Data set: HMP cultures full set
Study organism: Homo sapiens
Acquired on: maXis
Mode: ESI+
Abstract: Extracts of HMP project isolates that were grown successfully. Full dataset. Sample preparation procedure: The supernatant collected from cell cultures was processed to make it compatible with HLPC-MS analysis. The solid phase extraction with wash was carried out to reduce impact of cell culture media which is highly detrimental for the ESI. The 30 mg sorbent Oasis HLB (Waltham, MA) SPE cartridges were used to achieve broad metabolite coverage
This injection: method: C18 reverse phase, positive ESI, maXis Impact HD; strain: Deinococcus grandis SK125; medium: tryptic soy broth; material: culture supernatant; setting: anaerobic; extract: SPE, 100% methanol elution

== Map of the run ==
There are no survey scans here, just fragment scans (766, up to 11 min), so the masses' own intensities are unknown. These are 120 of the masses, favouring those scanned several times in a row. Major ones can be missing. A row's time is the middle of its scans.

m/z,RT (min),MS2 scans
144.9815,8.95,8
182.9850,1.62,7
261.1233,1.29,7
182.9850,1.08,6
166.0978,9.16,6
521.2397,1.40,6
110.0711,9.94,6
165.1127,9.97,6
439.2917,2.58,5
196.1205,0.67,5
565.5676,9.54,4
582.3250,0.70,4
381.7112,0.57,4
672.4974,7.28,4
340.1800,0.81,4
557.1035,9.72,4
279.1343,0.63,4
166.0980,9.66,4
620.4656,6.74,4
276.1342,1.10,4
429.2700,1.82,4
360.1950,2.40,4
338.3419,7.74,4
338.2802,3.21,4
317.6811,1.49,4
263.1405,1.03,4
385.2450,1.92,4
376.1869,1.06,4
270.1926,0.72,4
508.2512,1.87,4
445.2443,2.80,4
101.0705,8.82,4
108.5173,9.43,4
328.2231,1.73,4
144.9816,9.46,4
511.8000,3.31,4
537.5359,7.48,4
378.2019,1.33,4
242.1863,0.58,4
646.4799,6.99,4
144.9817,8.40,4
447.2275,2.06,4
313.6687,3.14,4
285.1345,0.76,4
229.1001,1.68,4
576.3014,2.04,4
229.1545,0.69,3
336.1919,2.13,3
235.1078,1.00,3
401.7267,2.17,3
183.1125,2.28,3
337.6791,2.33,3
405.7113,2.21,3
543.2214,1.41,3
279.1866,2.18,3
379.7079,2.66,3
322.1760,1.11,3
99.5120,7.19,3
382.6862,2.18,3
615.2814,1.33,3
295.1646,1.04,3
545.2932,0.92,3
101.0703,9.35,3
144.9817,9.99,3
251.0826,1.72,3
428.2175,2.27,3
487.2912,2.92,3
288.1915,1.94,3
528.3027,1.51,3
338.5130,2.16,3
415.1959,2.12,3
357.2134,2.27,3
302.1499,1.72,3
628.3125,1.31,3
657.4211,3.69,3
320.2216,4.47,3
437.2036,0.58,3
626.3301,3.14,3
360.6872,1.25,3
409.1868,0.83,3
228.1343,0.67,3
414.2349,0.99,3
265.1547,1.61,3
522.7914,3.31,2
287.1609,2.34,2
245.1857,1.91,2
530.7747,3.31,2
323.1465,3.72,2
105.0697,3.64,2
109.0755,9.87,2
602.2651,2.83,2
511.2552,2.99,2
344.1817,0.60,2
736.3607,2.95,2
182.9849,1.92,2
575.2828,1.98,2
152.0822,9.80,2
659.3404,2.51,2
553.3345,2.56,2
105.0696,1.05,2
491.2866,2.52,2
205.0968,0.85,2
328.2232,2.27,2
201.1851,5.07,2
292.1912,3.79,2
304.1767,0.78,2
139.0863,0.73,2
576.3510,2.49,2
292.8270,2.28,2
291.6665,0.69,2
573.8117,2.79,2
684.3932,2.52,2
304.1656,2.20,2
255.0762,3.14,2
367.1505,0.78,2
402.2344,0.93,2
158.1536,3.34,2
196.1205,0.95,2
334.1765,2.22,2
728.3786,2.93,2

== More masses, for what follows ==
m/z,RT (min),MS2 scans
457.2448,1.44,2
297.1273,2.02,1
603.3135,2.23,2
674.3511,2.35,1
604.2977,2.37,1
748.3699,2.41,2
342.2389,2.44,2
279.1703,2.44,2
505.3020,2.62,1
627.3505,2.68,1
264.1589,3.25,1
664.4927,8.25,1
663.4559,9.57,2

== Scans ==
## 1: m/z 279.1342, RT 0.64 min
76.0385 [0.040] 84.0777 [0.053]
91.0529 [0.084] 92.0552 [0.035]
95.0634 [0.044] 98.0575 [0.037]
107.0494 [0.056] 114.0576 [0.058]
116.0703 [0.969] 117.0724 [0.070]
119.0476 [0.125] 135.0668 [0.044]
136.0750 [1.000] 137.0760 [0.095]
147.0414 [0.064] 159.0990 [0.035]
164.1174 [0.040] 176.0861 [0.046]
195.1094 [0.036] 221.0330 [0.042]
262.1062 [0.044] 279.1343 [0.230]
Level 3: C14H18N2O4 | [M+H]+ | tyrosyl-proline or isomer | NC(Cc1ccc(O)cc1)C(=O)N1CCCC1C(=O)O. Compound class: Carboxylic acids and derivatives.
Fragment ions:
  91.0529 = C7H7+
  116.0703 = C5H10NO2+
  119.0476 = C8H7O+
  136.0750 = C8H10NO+
  262.1062 = C14H16NO4+
  279.1343 = C14H19N2O4+ (precursor)

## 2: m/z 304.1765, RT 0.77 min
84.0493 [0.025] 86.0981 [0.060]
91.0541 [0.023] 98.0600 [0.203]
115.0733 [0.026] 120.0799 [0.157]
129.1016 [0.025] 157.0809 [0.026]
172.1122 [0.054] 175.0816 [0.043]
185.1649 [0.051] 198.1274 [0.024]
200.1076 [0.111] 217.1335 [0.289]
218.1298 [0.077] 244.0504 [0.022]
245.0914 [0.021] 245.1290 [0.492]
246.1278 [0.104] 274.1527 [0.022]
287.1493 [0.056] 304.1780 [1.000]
Likely N=C(N)NCCCC1NC(=O)C(Cc2ccccc2)NC1=O or a close isomer (C15H21N5O2, [M+H]+). (p = 0.76). Likely class: Carboxylic acids and derivatives.
Fragment ions:
  91.0541 = C7H7+
  98.0600 = C5H8NO+
  120.0799 = C8H10N+
  129.1016 = C6H13N2O+
  172.1122 = C12H14N+
  200.1076 = C13H14NO+
  217.1335 = C13H17N2O+
  245.1290 = C14H17N2O2+
  287.1493 = C15H19N4O2+
  304.1780 = C15H22N5O2+ (precursor)

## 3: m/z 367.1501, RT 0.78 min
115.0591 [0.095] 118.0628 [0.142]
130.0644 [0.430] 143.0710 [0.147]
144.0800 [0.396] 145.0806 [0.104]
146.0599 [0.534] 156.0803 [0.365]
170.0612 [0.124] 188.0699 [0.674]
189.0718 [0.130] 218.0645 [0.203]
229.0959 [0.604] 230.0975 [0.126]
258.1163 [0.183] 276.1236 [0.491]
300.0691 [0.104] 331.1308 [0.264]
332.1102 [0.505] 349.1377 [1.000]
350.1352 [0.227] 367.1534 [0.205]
Likely 1-beta-D-Glucopyranosyl-L-tryptophan, NC(Cc1cn(C2OC(CO)C(O)C(O)C2O)c2ccccc12)C(=O)O or a close isomer (C17H22N2O7, [M+H]+). (p = 0.81).
Fragment ions:
  130.0644 = C9H8N+
  143.0710 = C7H11O3+
  144.0800 = C10H10N+
  146.0599 = C9H8NO+
  156.0803 = C11H10N+
  188.0699 = C11H10NO2+
  218.0645 = C8H12NO6+
  229.0959 = C13H13N2O2+
  276.1236 = C15H18NO4+
  332.1102 = C17H18NO6+
  349.1377 = C17H21N2O6+

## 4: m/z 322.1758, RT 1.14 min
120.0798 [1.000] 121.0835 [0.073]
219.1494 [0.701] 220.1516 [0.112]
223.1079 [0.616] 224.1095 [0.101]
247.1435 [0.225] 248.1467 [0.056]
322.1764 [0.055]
Likely Val-Phe-Gly, CC(C)C(N)C(=O)NC(Cc1ccccc1)C(=O)NCC(=O)O or a close isomer (C16H23N3O4, [M+H]+). (p = 0.79). Likely class: Polypeptides.
Fragment ions:
  120.0798 = C8H10N+
  219.1494 = C13H19N2O+
  223.1079 = C11H15N2O3+
  247.1435 = C14H19N2O2+
  322.1764 = C16H24N3O4+ (precursor)

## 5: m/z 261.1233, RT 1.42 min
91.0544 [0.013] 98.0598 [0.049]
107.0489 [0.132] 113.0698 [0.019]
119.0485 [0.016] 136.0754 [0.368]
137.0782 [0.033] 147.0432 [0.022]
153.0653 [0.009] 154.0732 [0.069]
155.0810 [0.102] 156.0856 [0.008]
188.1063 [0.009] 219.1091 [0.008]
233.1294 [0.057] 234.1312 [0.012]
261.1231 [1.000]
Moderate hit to cyclo(tyrosyl-prolyl), O=C1C(Cc2ccc(O)cc2)N=C(O)C2CCCN12; C14H16N2O3 as [M+H]+. The formula is firmer than the structure.
Fragment ions:
  91.0544 = C7H7+
  98.0598 = C5H8NO+
  107.0489 = C7H7O+
  113.0698 = C5H9N2O+
  119.0485 = C8H7O+
  136.0754 = C8H10NO+
  147.0432 = C9H7O2+
  153.0653 = C7H9N2O2+
  154.0732 = C7H10N2O2+•
  155.0810 = C7H11N2O2+
  188.1063 = C12H14NO+
  233.1294 = C13H17N2O2+
  261.1231 = C14H17N2O3+ (precursor)

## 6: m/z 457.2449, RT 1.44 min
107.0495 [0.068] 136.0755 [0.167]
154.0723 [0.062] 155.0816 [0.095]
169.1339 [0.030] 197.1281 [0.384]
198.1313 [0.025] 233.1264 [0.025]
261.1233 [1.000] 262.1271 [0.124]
Tentatively Mabetailiamide, CC(C)C1NC(=O)C2CCCN2C(=O)C(Cc2ccc(O)cc2)NC(=O)C2CCCN2C1=O or a related isomer (C24H32N4O5, [M+H]+). (p = 0.60). Likely class: Carboxylic acids and derivatives.
Fragment ions:
  107.0495 = C7H7O+
  136.0755 = C8H10NO+
  155.0816 = C7H11N2O2+
  197.1281 = C10H17N2O2+
  261.1233 = C14H17N2O3+

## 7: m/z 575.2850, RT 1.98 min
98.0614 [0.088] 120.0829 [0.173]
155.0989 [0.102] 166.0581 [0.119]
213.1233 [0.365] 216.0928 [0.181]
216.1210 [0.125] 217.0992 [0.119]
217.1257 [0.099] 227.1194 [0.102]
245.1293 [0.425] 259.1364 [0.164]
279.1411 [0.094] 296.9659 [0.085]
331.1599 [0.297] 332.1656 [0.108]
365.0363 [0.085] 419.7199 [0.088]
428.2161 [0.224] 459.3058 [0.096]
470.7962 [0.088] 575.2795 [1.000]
Tentatively NC(=O)CCC(NC(=O)C1CCCN1C(=O)C1CCCN1C(=O)C(N)Cc1ccccc1)C(=O)NC(CO)C(=O)O or a related isomer (C27H38N6O8, [M+H]+). (p = 0.69). Likely class: Polypeptides. This scan alone may not settle the call.
Fragment ions:
  213.1233 = C10H17N2O3+
  217.0992 = C17H13+
  245.1293 = C14H17N2O2+
  331.1599 = C13H23N4O6+
  428.2161 = C23H30N3O5+
  459.3058 = C24H39N6O3+
  575.2795 = C27H39N6O8+ (precursor)

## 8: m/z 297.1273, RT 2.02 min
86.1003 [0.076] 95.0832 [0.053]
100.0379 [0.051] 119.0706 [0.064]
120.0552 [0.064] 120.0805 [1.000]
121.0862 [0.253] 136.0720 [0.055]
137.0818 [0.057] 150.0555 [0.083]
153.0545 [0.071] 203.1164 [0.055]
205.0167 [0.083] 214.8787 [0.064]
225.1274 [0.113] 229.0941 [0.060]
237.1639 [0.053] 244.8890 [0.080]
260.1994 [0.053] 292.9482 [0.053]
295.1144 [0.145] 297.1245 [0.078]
Tentatively H-Phe-Met-OH, CSCCC(NC(=O)C(N)Cc1ccccc1)C(=O)O or a related isomer (C14H20N2O3S, [M+H]+). (p = 0.58). Likely class: Carboxylic acids and derivatives.
Fragment ions:
  100.0379 = C4H6NO2+
  119.0706 = C5H11O3+
  120.0805 = C8H10N+
  150.0555 = C8H8NO2+
  153.0545 = C8H9O3+
  203.1164 = C12H15N2O+
  297.1245 = C14H21N2O3S+ (precursor)
Possible structures for C14H20N2O3S [M+H]+ (probability):
  H-Phe-Met-OH, CSCCC(NC(=O)C(N)Cc1ccccc1)C(=O)O (0.22)
  something else (0.78)

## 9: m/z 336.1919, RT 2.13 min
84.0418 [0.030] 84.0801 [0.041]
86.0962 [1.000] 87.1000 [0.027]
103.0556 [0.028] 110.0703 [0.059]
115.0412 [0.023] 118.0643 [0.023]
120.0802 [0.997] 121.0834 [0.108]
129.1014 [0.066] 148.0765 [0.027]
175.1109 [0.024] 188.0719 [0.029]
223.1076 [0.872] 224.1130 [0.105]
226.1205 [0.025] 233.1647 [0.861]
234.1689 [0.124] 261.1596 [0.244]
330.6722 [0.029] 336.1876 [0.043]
Tentatively Leu-Phe-Gly, CC(C)CC(N)C(=O)NC(Cc1ccccc1)C(=O)NCC(=O)O or a related isomer (C17H25N3O4, [M+H]+). (p = 0.52). Likely class: Polypeptides.
Fragment ions:
  84.0801 = C5H10N+
  86.0962 = C5H12N+
  110.0703 = C5H8N3+
  120.0802 = C8H10N+
  129.1014 = C6H13N2O+
  223.1076 = C11H15N2O3+
  233.1647 = C14H21N2O+
  261.1596 = C15H21N2O2+
  336.1876 = C17H26N3O4+ (precursor)
Possible structures for C17H25N3O4 [M+H]+ (probability):
  Leu-Phe-Gly, CC(C)CC(N)C(=O)NC(Cc1ccccc1)C(=O)NCC(=O)O (0.38)
  Ile-Phe-Gly, CCC(C)C(N)C(=O)NC(Cc1ccccc1)C(=O)NCC(=O)O (0.07)
  something else (0.55)

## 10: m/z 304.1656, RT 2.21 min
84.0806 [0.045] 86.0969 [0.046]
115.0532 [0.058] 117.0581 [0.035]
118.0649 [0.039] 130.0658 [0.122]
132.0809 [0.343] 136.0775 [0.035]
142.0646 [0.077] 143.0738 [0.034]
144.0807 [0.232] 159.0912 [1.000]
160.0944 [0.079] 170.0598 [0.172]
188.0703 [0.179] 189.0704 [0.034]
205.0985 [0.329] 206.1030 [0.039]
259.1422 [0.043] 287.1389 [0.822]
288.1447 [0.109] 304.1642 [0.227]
Tentatively tryptophylvaline, CC(C)C(NC(=O)C(N)Cc1c[nH]c2ccccc12)C(=O)O or a related isomer (C16H21N3O3, [M+H]+). (p = 0.57). Likely class: Carboxylic acids and derivatives.
Fragment ions:
  84.0806 = C5H10N+
  86.0969 = C5H12N+
  115.0532 = C9H7+
  130.0658 = C9H8N+
  132.0809 = C9H10N+
  142.0646 = C10H8N+
  144.0807 = C10H10N+
  159.0912 = C10H11N2+
  170.0598 = C11H8NO+
  188.0703 = C11H10NO2+
  259.1422 = C15H19N2O2+
  287.1389 = C16H19N2O3+
  304.1642 = C16H22N3O3+ (precursor)

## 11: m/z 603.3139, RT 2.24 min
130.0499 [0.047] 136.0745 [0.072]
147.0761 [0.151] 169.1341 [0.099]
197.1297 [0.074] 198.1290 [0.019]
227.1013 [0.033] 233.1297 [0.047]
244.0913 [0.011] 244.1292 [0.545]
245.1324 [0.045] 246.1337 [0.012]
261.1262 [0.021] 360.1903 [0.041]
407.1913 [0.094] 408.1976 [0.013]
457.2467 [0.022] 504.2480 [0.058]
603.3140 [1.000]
Likely CC(C)C(N)C(=O)N1CCCC1C(=O)NC(Cc1ccc(O)cc1)C(=O)N1CCCC1C(=O)NC(CCC(N)=O)C(=O)O or a close isomer (C29H42N6O8, [M+H]+). (p = 0.77).
Fragment ions:
  130.0499 = C5H8NO3+
  136.0745 = C8H10NO+
  147.0761 = C5H11N2O3+
  169.1341 = C9H17N2O+
  227.1013 = C10H15N2O4+
  244.1292 = C10H18N3O4+
  360.1903 = C19H26N3O4+
  407.1913 = C19H27N4O6+
  603.3140 = C29H43N6O8+ (precursor)

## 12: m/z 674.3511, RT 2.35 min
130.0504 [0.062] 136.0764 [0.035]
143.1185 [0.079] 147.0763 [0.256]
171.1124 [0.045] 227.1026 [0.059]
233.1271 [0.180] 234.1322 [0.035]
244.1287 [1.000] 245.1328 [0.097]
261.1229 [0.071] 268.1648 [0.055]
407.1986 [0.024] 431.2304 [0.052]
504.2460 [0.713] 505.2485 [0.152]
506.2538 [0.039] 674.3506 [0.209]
Tentatively CC(N)C(=O)NC(C(=O)N1CCCC1C(=O)NC(Cc1ccc(O)cc1)C(=O)N1CCCC1C(=O)NC(CCC(N)=O)C(=O)O)C(C)C or a related isomer (C32H47N7O9, [M+H]+). (p = 0.51).
Fragment ions:
  130.0504 = C5H8NO3+
  143.1185 = C7H15N2O+
  147.0763 = C5H11N2O3+
  171.1124 = C8H15N2O2+
  233.1271 = C13H17N2O2+
  261.1229 = C14H17N2O3+
  268.1648 = C13H22N3O3+
  674.3506 = C32H48N7O9+ (precursor)

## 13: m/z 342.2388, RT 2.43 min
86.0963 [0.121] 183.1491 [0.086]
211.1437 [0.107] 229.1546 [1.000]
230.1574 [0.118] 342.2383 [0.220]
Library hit: diprotin A; C17H31N3O4; [M+H]+; CCC(C)C(N)C(=O)N1CCCC1C(=O)NC(C(=O)O)C(C)CC. A positional isomer or stereoisomer could give the same spectrum.
Fragment ions:
  86.0963 = C5H12N+
  183.1491 = C10H19N2O+
  211.1437 = C11H19N2O2+
  229.1546 = C11H21N2O3+
  342.2383 = C17H32N3O4+ (precursor)

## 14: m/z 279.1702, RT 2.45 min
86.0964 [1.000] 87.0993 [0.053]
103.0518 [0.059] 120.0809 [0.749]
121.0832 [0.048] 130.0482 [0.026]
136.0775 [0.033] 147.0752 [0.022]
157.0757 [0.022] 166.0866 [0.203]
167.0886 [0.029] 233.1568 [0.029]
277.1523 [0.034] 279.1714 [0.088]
Level 3: C15H22N2O3 | [M+H]+ | H-Leu-Phe-OH or isomer | CC(C)CC(N)C(=O)NC(Cc1ccccc1)C(=O)O. (Organic acids and derivatives > Carboxylic acids and derivatives).
Fragment ions:
  86.0964 = C5H12N+
  120.0809 = C8H10N+
  166.0866 = C9H12NO2+
  279.1714 = C15H23N2O3+ (precursor)

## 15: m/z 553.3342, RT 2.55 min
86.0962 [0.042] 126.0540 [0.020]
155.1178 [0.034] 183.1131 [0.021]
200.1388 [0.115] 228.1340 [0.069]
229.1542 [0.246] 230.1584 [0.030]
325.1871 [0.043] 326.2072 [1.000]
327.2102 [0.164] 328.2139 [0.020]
Tentatively CCC(C)C(NC(=O)C(N)CC(N)=O)C(=O)N1CCCC1C(=O)N1CCCC1C(=O)NC(CC(C)C)C(=O)O or a related isomer (C26H44N6O7, [M+H]+). (p = 0.52). Likely class: Polypeptides.
Fragment ions:
  86.0962 = C5H12N+
  200.1388 = C9H18N3O2+
  228.1340 = C10H18N3O3+
  229.1542 = C11H21N2O3+
  325.1871 = C15H25N4O4+
  326.2072 = C16H28N3O4+

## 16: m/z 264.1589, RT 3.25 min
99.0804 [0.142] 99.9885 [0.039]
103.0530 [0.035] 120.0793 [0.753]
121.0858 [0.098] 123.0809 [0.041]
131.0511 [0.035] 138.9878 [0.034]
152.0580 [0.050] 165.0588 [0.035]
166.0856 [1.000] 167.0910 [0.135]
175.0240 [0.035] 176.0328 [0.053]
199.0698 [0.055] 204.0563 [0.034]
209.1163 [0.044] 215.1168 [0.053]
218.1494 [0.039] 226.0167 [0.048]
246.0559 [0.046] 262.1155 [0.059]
Tentatively Phe-C6:0, CCCCCC(=O)NC(Cc1ccccc1)C(=O)O (C15H21NO3, [M+H]+). (p = 0.64). Likely class: Carboxylic acids and derivatives.
Fragment ions:
  99.0804 = C6H11O+
  120.0793 = C8H10N+
  121.0858 = C5H13O3+
  123.0809 = C8H11O+
  166.0856 = C9H12NO2+
  209.1163 = C12H17O3+
Possible structures for C15H21NO3 [M+H]+ (probability):
  Phe-C6:0, CCCCCC(=O)NC(Cc1ccccc1)C(=O)O (0.64)
  2-(4-methylpentanoylamino)-3-phenylpropanoic acid, CC(C)CCC(=O)NC(Cc1ccccc1)C(=O)O (0.07)
  something else (0.29)

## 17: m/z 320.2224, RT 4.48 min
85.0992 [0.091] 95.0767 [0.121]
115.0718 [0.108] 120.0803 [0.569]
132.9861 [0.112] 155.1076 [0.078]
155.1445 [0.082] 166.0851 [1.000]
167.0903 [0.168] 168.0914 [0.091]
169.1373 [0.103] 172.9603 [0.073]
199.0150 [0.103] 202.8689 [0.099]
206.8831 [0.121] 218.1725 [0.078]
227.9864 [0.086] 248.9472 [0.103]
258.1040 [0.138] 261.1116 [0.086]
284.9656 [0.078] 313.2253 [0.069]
Likely Phe-C10:0, CCCCCCCCCC(=O)NC(Cc1ccccc1)C(=O)O or a close isomer (C19H29NO3, [M+H]+). (p = 0.75). Likely class: Carboxylic acids and derivatives.
Fragment ions:
  120.0803 = C8H10N+
  166.0851 = C9H12NO2+
Possible structures for C19H29NO3 [M+H]+ (probability):
  Phe-C10:0, CCCCCCCCCC(=O)NC(Cc1ccccc1)C(=O)O (0.42)
  2-(3,7-dimethyloctanoylamino)-3-phenylpropanoic acid, CC(C)CCCC(C)CC(=O)NC(Cc1ccccc1)C(=O)O (0.04)
  something else (0.54)

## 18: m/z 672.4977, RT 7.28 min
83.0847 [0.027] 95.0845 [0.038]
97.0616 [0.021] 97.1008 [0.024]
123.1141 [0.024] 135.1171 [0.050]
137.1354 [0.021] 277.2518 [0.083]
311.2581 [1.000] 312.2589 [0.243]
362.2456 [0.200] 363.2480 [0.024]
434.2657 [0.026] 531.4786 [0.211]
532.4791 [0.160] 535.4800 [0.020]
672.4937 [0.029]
[M+H]+ of PE O-32:3, C37H70NO7P. (p = 0.92).
Fragment ions:
  135.1171 = C10H15+
  277.2518 = C19H33O+
  311.2581 = C19H35O3+
  531.4786 = C35H63O3+
  672.4937 = C37H71NO7P+ (precursor)

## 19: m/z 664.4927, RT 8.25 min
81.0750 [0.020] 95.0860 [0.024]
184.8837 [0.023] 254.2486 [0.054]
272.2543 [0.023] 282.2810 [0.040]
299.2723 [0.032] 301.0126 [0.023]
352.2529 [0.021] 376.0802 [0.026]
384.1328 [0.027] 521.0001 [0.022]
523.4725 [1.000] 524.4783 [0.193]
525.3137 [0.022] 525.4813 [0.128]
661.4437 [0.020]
Level 3: PE 30:0 | C35H70NO8P | [M+H]+.
Fragment ions:
  254.2486 = C16H32NO+
  523.4725 = C33H63O4+

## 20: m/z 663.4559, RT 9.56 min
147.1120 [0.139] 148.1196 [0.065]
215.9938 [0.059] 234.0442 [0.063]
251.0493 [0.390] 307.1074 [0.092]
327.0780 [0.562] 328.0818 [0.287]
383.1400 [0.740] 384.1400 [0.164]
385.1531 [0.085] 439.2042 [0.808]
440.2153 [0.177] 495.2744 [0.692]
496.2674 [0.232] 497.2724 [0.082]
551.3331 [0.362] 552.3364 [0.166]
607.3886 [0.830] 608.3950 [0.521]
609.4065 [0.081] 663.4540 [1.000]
[M+H]+ of C42H63O4P. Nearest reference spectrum Tris(2,4-di-tert-butylphenyl)phosphate, CC(C)(C)c1ccc(OP(=O)(Oc2ccc(C(C)(C)C)cc2C(C)(C)C)Oc2ccc(C(C)(C)C)cc2C(C)(C)C)c(C(C)(C)C)c1; the fit is partial, so an isomer is as likely.
Fragment ions:
  383.1400 = C22H24O4P+
  439.2042 = C26H32O4P+
  607.3886 = C38H56O4P+
  608.3950 = C38H57O4P+•
  663.4540 = C42H64O4P+ (precursor)

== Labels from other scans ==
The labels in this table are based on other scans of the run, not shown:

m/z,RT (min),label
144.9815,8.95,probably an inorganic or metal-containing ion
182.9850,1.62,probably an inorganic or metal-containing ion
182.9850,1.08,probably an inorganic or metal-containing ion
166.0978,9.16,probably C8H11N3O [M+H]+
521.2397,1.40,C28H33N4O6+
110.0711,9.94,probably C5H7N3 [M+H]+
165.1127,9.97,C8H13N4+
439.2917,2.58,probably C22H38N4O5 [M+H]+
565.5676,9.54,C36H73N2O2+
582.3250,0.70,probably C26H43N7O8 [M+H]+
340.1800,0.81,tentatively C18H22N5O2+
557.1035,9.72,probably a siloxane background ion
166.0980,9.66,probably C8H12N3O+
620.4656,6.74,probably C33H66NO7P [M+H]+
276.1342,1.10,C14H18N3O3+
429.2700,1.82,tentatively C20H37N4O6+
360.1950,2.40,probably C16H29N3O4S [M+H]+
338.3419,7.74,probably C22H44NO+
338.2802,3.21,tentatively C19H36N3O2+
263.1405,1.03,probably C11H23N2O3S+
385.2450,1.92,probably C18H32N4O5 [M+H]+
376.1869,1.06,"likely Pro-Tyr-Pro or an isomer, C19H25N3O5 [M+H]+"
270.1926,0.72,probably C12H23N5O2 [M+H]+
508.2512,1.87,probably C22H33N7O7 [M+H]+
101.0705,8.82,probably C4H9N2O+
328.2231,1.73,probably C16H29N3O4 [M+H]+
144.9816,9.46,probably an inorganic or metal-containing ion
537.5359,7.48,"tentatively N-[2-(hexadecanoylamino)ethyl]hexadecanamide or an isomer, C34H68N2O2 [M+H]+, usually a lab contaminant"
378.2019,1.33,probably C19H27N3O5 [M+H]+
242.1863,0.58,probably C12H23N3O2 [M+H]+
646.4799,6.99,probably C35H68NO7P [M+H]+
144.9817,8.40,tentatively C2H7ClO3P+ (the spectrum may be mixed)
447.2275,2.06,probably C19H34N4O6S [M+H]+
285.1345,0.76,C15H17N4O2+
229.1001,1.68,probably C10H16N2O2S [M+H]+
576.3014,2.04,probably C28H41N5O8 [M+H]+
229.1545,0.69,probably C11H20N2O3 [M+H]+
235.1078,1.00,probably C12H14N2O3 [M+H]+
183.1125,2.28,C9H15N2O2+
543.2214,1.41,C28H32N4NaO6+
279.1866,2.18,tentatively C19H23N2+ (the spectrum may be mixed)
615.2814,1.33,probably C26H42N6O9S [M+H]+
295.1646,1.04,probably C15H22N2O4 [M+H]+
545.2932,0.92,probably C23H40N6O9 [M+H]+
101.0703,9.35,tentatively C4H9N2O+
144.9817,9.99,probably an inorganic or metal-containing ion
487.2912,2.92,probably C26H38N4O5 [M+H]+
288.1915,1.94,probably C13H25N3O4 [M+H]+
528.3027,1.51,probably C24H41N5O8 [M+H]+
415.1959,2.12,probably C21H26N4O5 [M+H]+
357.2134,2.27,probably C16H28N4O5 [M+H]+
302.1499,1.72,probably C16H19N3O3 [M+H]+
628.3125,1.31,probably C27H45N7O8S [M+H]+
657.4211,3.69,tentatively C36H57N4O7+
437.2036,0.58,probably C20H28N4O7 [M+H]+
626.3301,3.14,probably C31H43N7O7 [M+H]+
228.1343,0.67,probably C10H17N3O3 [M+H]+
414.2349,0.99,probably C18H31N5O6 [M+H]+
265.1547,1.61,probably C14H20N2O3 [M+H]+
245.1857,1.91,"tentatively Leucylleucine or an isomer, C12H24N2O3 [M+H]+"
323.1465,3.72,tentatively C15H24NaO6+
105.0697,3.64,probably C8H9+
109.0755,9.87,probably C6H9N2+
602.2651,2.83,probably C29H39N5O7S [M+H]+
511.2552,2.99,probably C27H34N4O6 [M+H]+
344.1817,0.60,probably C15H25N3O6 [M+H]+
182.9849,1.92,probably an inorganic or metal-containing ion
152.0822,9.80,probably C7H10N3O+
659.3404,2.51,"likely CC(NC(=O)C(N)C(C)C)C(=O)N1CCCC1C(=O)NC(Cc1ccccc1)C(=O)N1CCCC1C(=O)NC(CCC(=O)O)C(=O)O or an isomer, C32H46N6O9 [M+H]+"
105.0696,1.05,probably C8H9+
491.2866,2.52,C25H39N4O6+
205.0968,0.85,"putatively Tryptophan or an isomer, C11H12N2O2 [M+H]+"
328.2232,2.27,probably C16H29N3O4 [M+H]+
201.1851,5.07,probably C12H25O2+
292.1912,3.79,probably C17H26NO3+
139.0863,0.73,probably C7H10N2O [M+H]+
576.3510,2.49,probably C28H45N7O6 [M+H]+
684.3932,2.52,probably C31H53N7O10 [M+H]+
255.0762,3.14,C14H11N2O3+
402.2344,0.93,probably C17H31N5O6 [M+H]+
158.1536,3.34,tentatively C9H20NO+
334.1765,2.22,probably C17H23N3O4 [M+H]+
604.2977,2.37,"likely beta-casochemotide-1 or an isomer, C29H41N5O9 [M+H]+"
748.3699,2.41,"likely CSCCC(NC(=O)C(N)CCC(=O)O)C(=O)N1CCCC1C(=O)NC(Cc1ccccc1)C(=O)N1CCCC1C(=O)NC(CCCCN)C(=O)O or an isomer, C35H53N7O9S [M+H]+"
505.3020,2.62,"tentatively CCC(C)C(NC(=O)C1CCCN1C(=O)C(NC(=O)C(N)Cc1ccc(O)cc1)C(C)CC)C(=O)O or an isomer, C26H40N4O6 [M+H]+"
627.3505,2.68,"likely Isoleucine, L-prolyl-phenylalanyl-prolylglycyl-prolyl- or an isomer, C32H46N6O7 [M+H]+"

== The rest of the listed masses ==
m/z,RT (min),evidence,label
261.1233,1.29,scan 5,"tentatively cyclo(tyrosyl-prolyl) or an isomer, C14H16N2O3 [M+H]+"
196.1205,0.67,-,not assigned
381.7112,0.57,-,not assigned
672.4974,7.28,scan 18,"PE O-32:3, C37H70NO7P [M+H]+"
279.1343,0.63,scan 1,"tentatively tyrosyl-proline or an isomer, C14H18N2O4 [M+H]+"
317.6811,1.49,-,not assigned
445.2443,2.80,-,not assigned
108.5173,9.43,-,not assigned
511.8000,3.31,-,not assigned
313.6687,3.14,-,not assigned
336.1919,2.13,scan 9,"tentatively Leu-Phe-Gly or an isomer, C17H25N3O4 [M+H]+"
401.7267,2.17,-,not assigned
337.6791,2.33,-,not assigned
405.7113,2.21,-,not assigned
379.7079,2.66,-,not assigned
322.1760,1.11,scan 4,"likely Val-Phe-Gly or an isomer, C16H23N3O4 [M+H]+"
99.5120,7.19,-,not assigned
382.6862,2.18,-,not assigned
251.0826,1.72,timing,probably [M+Na]+ of the molecule that gives 229.1001 (C10H16N2O2S)
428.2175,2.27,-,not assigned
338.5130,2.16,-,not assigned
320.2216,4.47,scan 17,"likely Phe-C10:0 or an isomer, C19H29NO3 [M+H]+"
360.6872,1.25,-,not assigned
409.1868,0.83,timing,probably [2M+H]+ of the molecule that gives 205.0968 (putatively Tryptophan or an isomer)
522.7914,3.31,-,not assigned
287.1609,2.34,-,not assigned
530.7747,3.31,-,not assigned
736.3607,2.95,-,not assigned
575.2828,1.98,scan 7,"tentatively NC(=O)CCC(NC(=O)C1CCCN1C(=O)C1CCCN1C(=O)C(N)Cc1ccccc1)C(=O)NC(CO)C(=O)O or an isomer, C27H38N6O8 [M+H]+"
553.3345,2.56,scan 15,"tentatively CCC(C)C(NC(=O)C(N)CC(N)=O)C(=O)N1CCCC1C(=O)N1CCCC1C(=O)NC(CC(C)C)C(=O)O or an isomer, C26H44N6O7 [M+H]+"
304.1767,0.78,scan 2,"likely N=C(N)NCCCC1NC(=O)C(Cc2ccccc2)NC1=O or an isomer, C15H21N5O2 [M+H]+"
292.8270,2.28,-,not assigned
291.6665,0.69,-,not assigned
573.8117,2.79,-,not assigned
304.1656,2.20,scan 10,"tentatively tryptophylvaline or an isomer, C16H21N3O3 [M+H]+"
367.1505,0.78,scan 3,"likely 1-beta-D-Glucopyranosyl-L-tryptophan or an isomer, C17H22N2O7 [M+H]+"
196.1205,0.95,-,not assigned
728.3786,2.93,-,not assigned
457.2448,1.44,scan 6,"tentatively Mabetailiamide or an isomer, C24H32N4O5 [M+H]+"
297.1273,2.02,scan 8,"tentatively H-Phe-Met-OH or an isomer, C14H20N2O3S [M+H]+"
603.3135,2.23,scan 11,"likely CC(C)C(N)C(=O)N1CCCC1C(=O)NC(Cc1ccc(O)cc1)C(=O)N1CCCC1C(=O)NC(CCC(N)=O)C(=O)O or an isomer, C29H42N6O8 [M+H]+"
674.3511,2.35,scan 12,"tentatively CC(N)C(=O)NC(C(=O)N1CCCC1C(=O)NC(Cc1ccc(O)cc1)C(=O)N1CCCC1C(=O)NC(CCC(N)=O)C(=O)O)C(C)C or an isomer, C32H47N7O9 [M+H]+"
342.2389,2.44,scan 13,"putatively diprotin A or an isomer, C17H31N3O4 [M+H]+"
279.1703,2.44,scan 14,"tentatively H-Leu-Phe-OH or an isomer, C15H22N2O3 [M+H]+"
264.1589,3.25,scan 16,"tentatively Phe-C6:0, C15H21NO3 [M+H]+"
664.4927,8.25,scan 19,"PE 30:0, C35H70NO8P [M+H]+"
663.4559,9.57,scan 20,"tentatively Tris(2,4-di-tert-butylphenyl)phosphate or an isomer, C42H63O4P [M+H]+, usually a lab contaminant"

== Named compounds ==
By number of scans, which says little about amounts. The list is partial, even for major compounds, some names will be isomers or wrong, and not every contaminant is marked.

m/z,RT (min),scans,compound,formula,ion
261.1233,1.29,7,tentatively cyclo(tyrosyl-prolyl) or an isomer,C14H16N2O3,[M+H]+
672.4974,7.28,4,PE O-32:3,C37H70NO7P,[M+H]+
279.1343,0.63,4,tentatively tyrosyl-proline or an isomer,C14H18N2O4,[M+H]+
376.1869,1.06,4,likely Pro-Tyr-Pro or an isomer,C19H25N3O5,[M+H]+
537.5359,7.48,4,"tentatively N-[2-(hexadecanoylamino)ethyl]hexadecanamide or an isomer, usually a lab contaminant",C34H68N2O2,[M+H]+
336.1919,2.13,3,tentatively Leu-Phe-Gly or an isomer,C17H25N3O4,[M+H]+
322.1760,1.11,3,likely Val-Phe-Gly or an isomer,C16H23N3O4,[M+H]+
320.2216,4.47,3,likely Phe-C10:0 or an isomer,C19H29NO3,[M+H]+
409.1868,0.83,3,putatively Tryptophan or an isomer,C11H12N2O2,probably [2M+H]+
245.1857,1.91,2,tentatively Leucylleucine or an isomer,C12H24N2O3,[M+H]+
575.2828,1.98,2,tentatively NC(=O)CCC(NC(=O)C1CCCN1C(=O)C1CCCN1C(=O)C(N)Cc1ccccc1)C(=O)NC(CO)C(=O)O or an isomer,C27H38N6O8,[M+H]+
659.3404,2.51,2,likely CC(NC(=O)C(N)C(C)C)C(=O)N1CCCC1C(=O)NC(Cc1ccccc1)C(=O)N1CCCC1C(=O)NC(CCC(=O)O)C(=O)O or an isomer,C32H46N6O9,[M+H]+
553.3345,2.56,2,tentatively CCC(C)C(NC(=O)C(N)CC(N)=O)C(=O)N1CCCC1C(=O)N1CCCC1C(=O)NC(CC(C)C)C(=O)O or an isomer,C26H44N6O7,[M+H]+
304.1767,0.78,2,likely N=C(N)NCCCC1NC(=O)C(Cc2ccccc2)NC1=O or an isomer,C15H21N5O2,[M+H]+
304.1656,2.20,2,tentatively tryptophylvaline or an isomer,C16H21N3O3,[M+H]+
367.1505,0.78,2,likely 1-beta-D-Glucopyranosyl-L-tryptophan or an isomer,C17H22N2O7,[M+H]+
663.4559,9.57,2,"tentatively Tris(2,4-di-tert-butylphenyl)phosphate or an isomer, usually a lab contaminant",C42H63O4P,[M+H]+
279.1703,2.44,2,tentatively H-Leu-Phe-OH or an isomer,C15H22N2O3,[M+H]+
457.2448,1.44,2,tentatively Mabetailiamide or an isomer,C24H32N4O5,[M+H]+
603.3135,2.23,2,likely CC(C)C(N)C(=O)N1CCCC1C(=O)NC(Cc1ccc(O)cc1)C(=O)N1CCCC1C(=O)NC(CCC(N)=O)C(=O)O or an isomer,C29H42N6O8,[M+H]+
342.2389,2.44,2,putatively diprotin A or an isomer,C17H31N3O4,[M+H]+
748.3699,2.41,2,likely CSCCC(NC(=O)C(N)CCC(=O)O)C(=O)N1CCCC1C(=O)NC(Cc1ccccc1)C(=O)N1CCCC1C(=O)NC(CCCCN)C(=O)O or an isomer,C35H53N7O9S,[M+H]+
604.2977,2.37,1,likely beta-casochemotide-1 or an isomer,C29H41N5O9,[M+H]+
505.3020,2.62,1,tentatively CCC(C)C(NC(=O)C1CCCN1C(=O)C(NC(=O)C(N)Cc1ccc(O)cc1)C(C)CC)C(=O)O or an isomer,C26H40N4O6,[M+H]+
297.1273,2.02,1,tentatively H-Phe-Met-OH or an isomer,C14H20N2O3S,[M+H]+
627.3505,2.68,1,"likely Isoleucine, L-prolyl-phenylalanyl-prolylglycyl-prolyl- or an isomer",C32H46N6O7,[M+H]+
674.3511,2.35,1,tentatively CC(N)C(=O)NC(C(=O)N1CCCC1C(=O)NC(Cc1ccc(O)cc1)C(=O)N1CCCC1C(=O)NC(CCC(N)=O)C(=O)O)C(C)C or an isomer,C32H47N7O9,[M+H]+
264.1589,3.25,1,tentatively Phe-C6:0,C15H21NO3,[M+H]+
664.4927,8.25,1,PE 30:0,C35H70NO8P,[M+H]+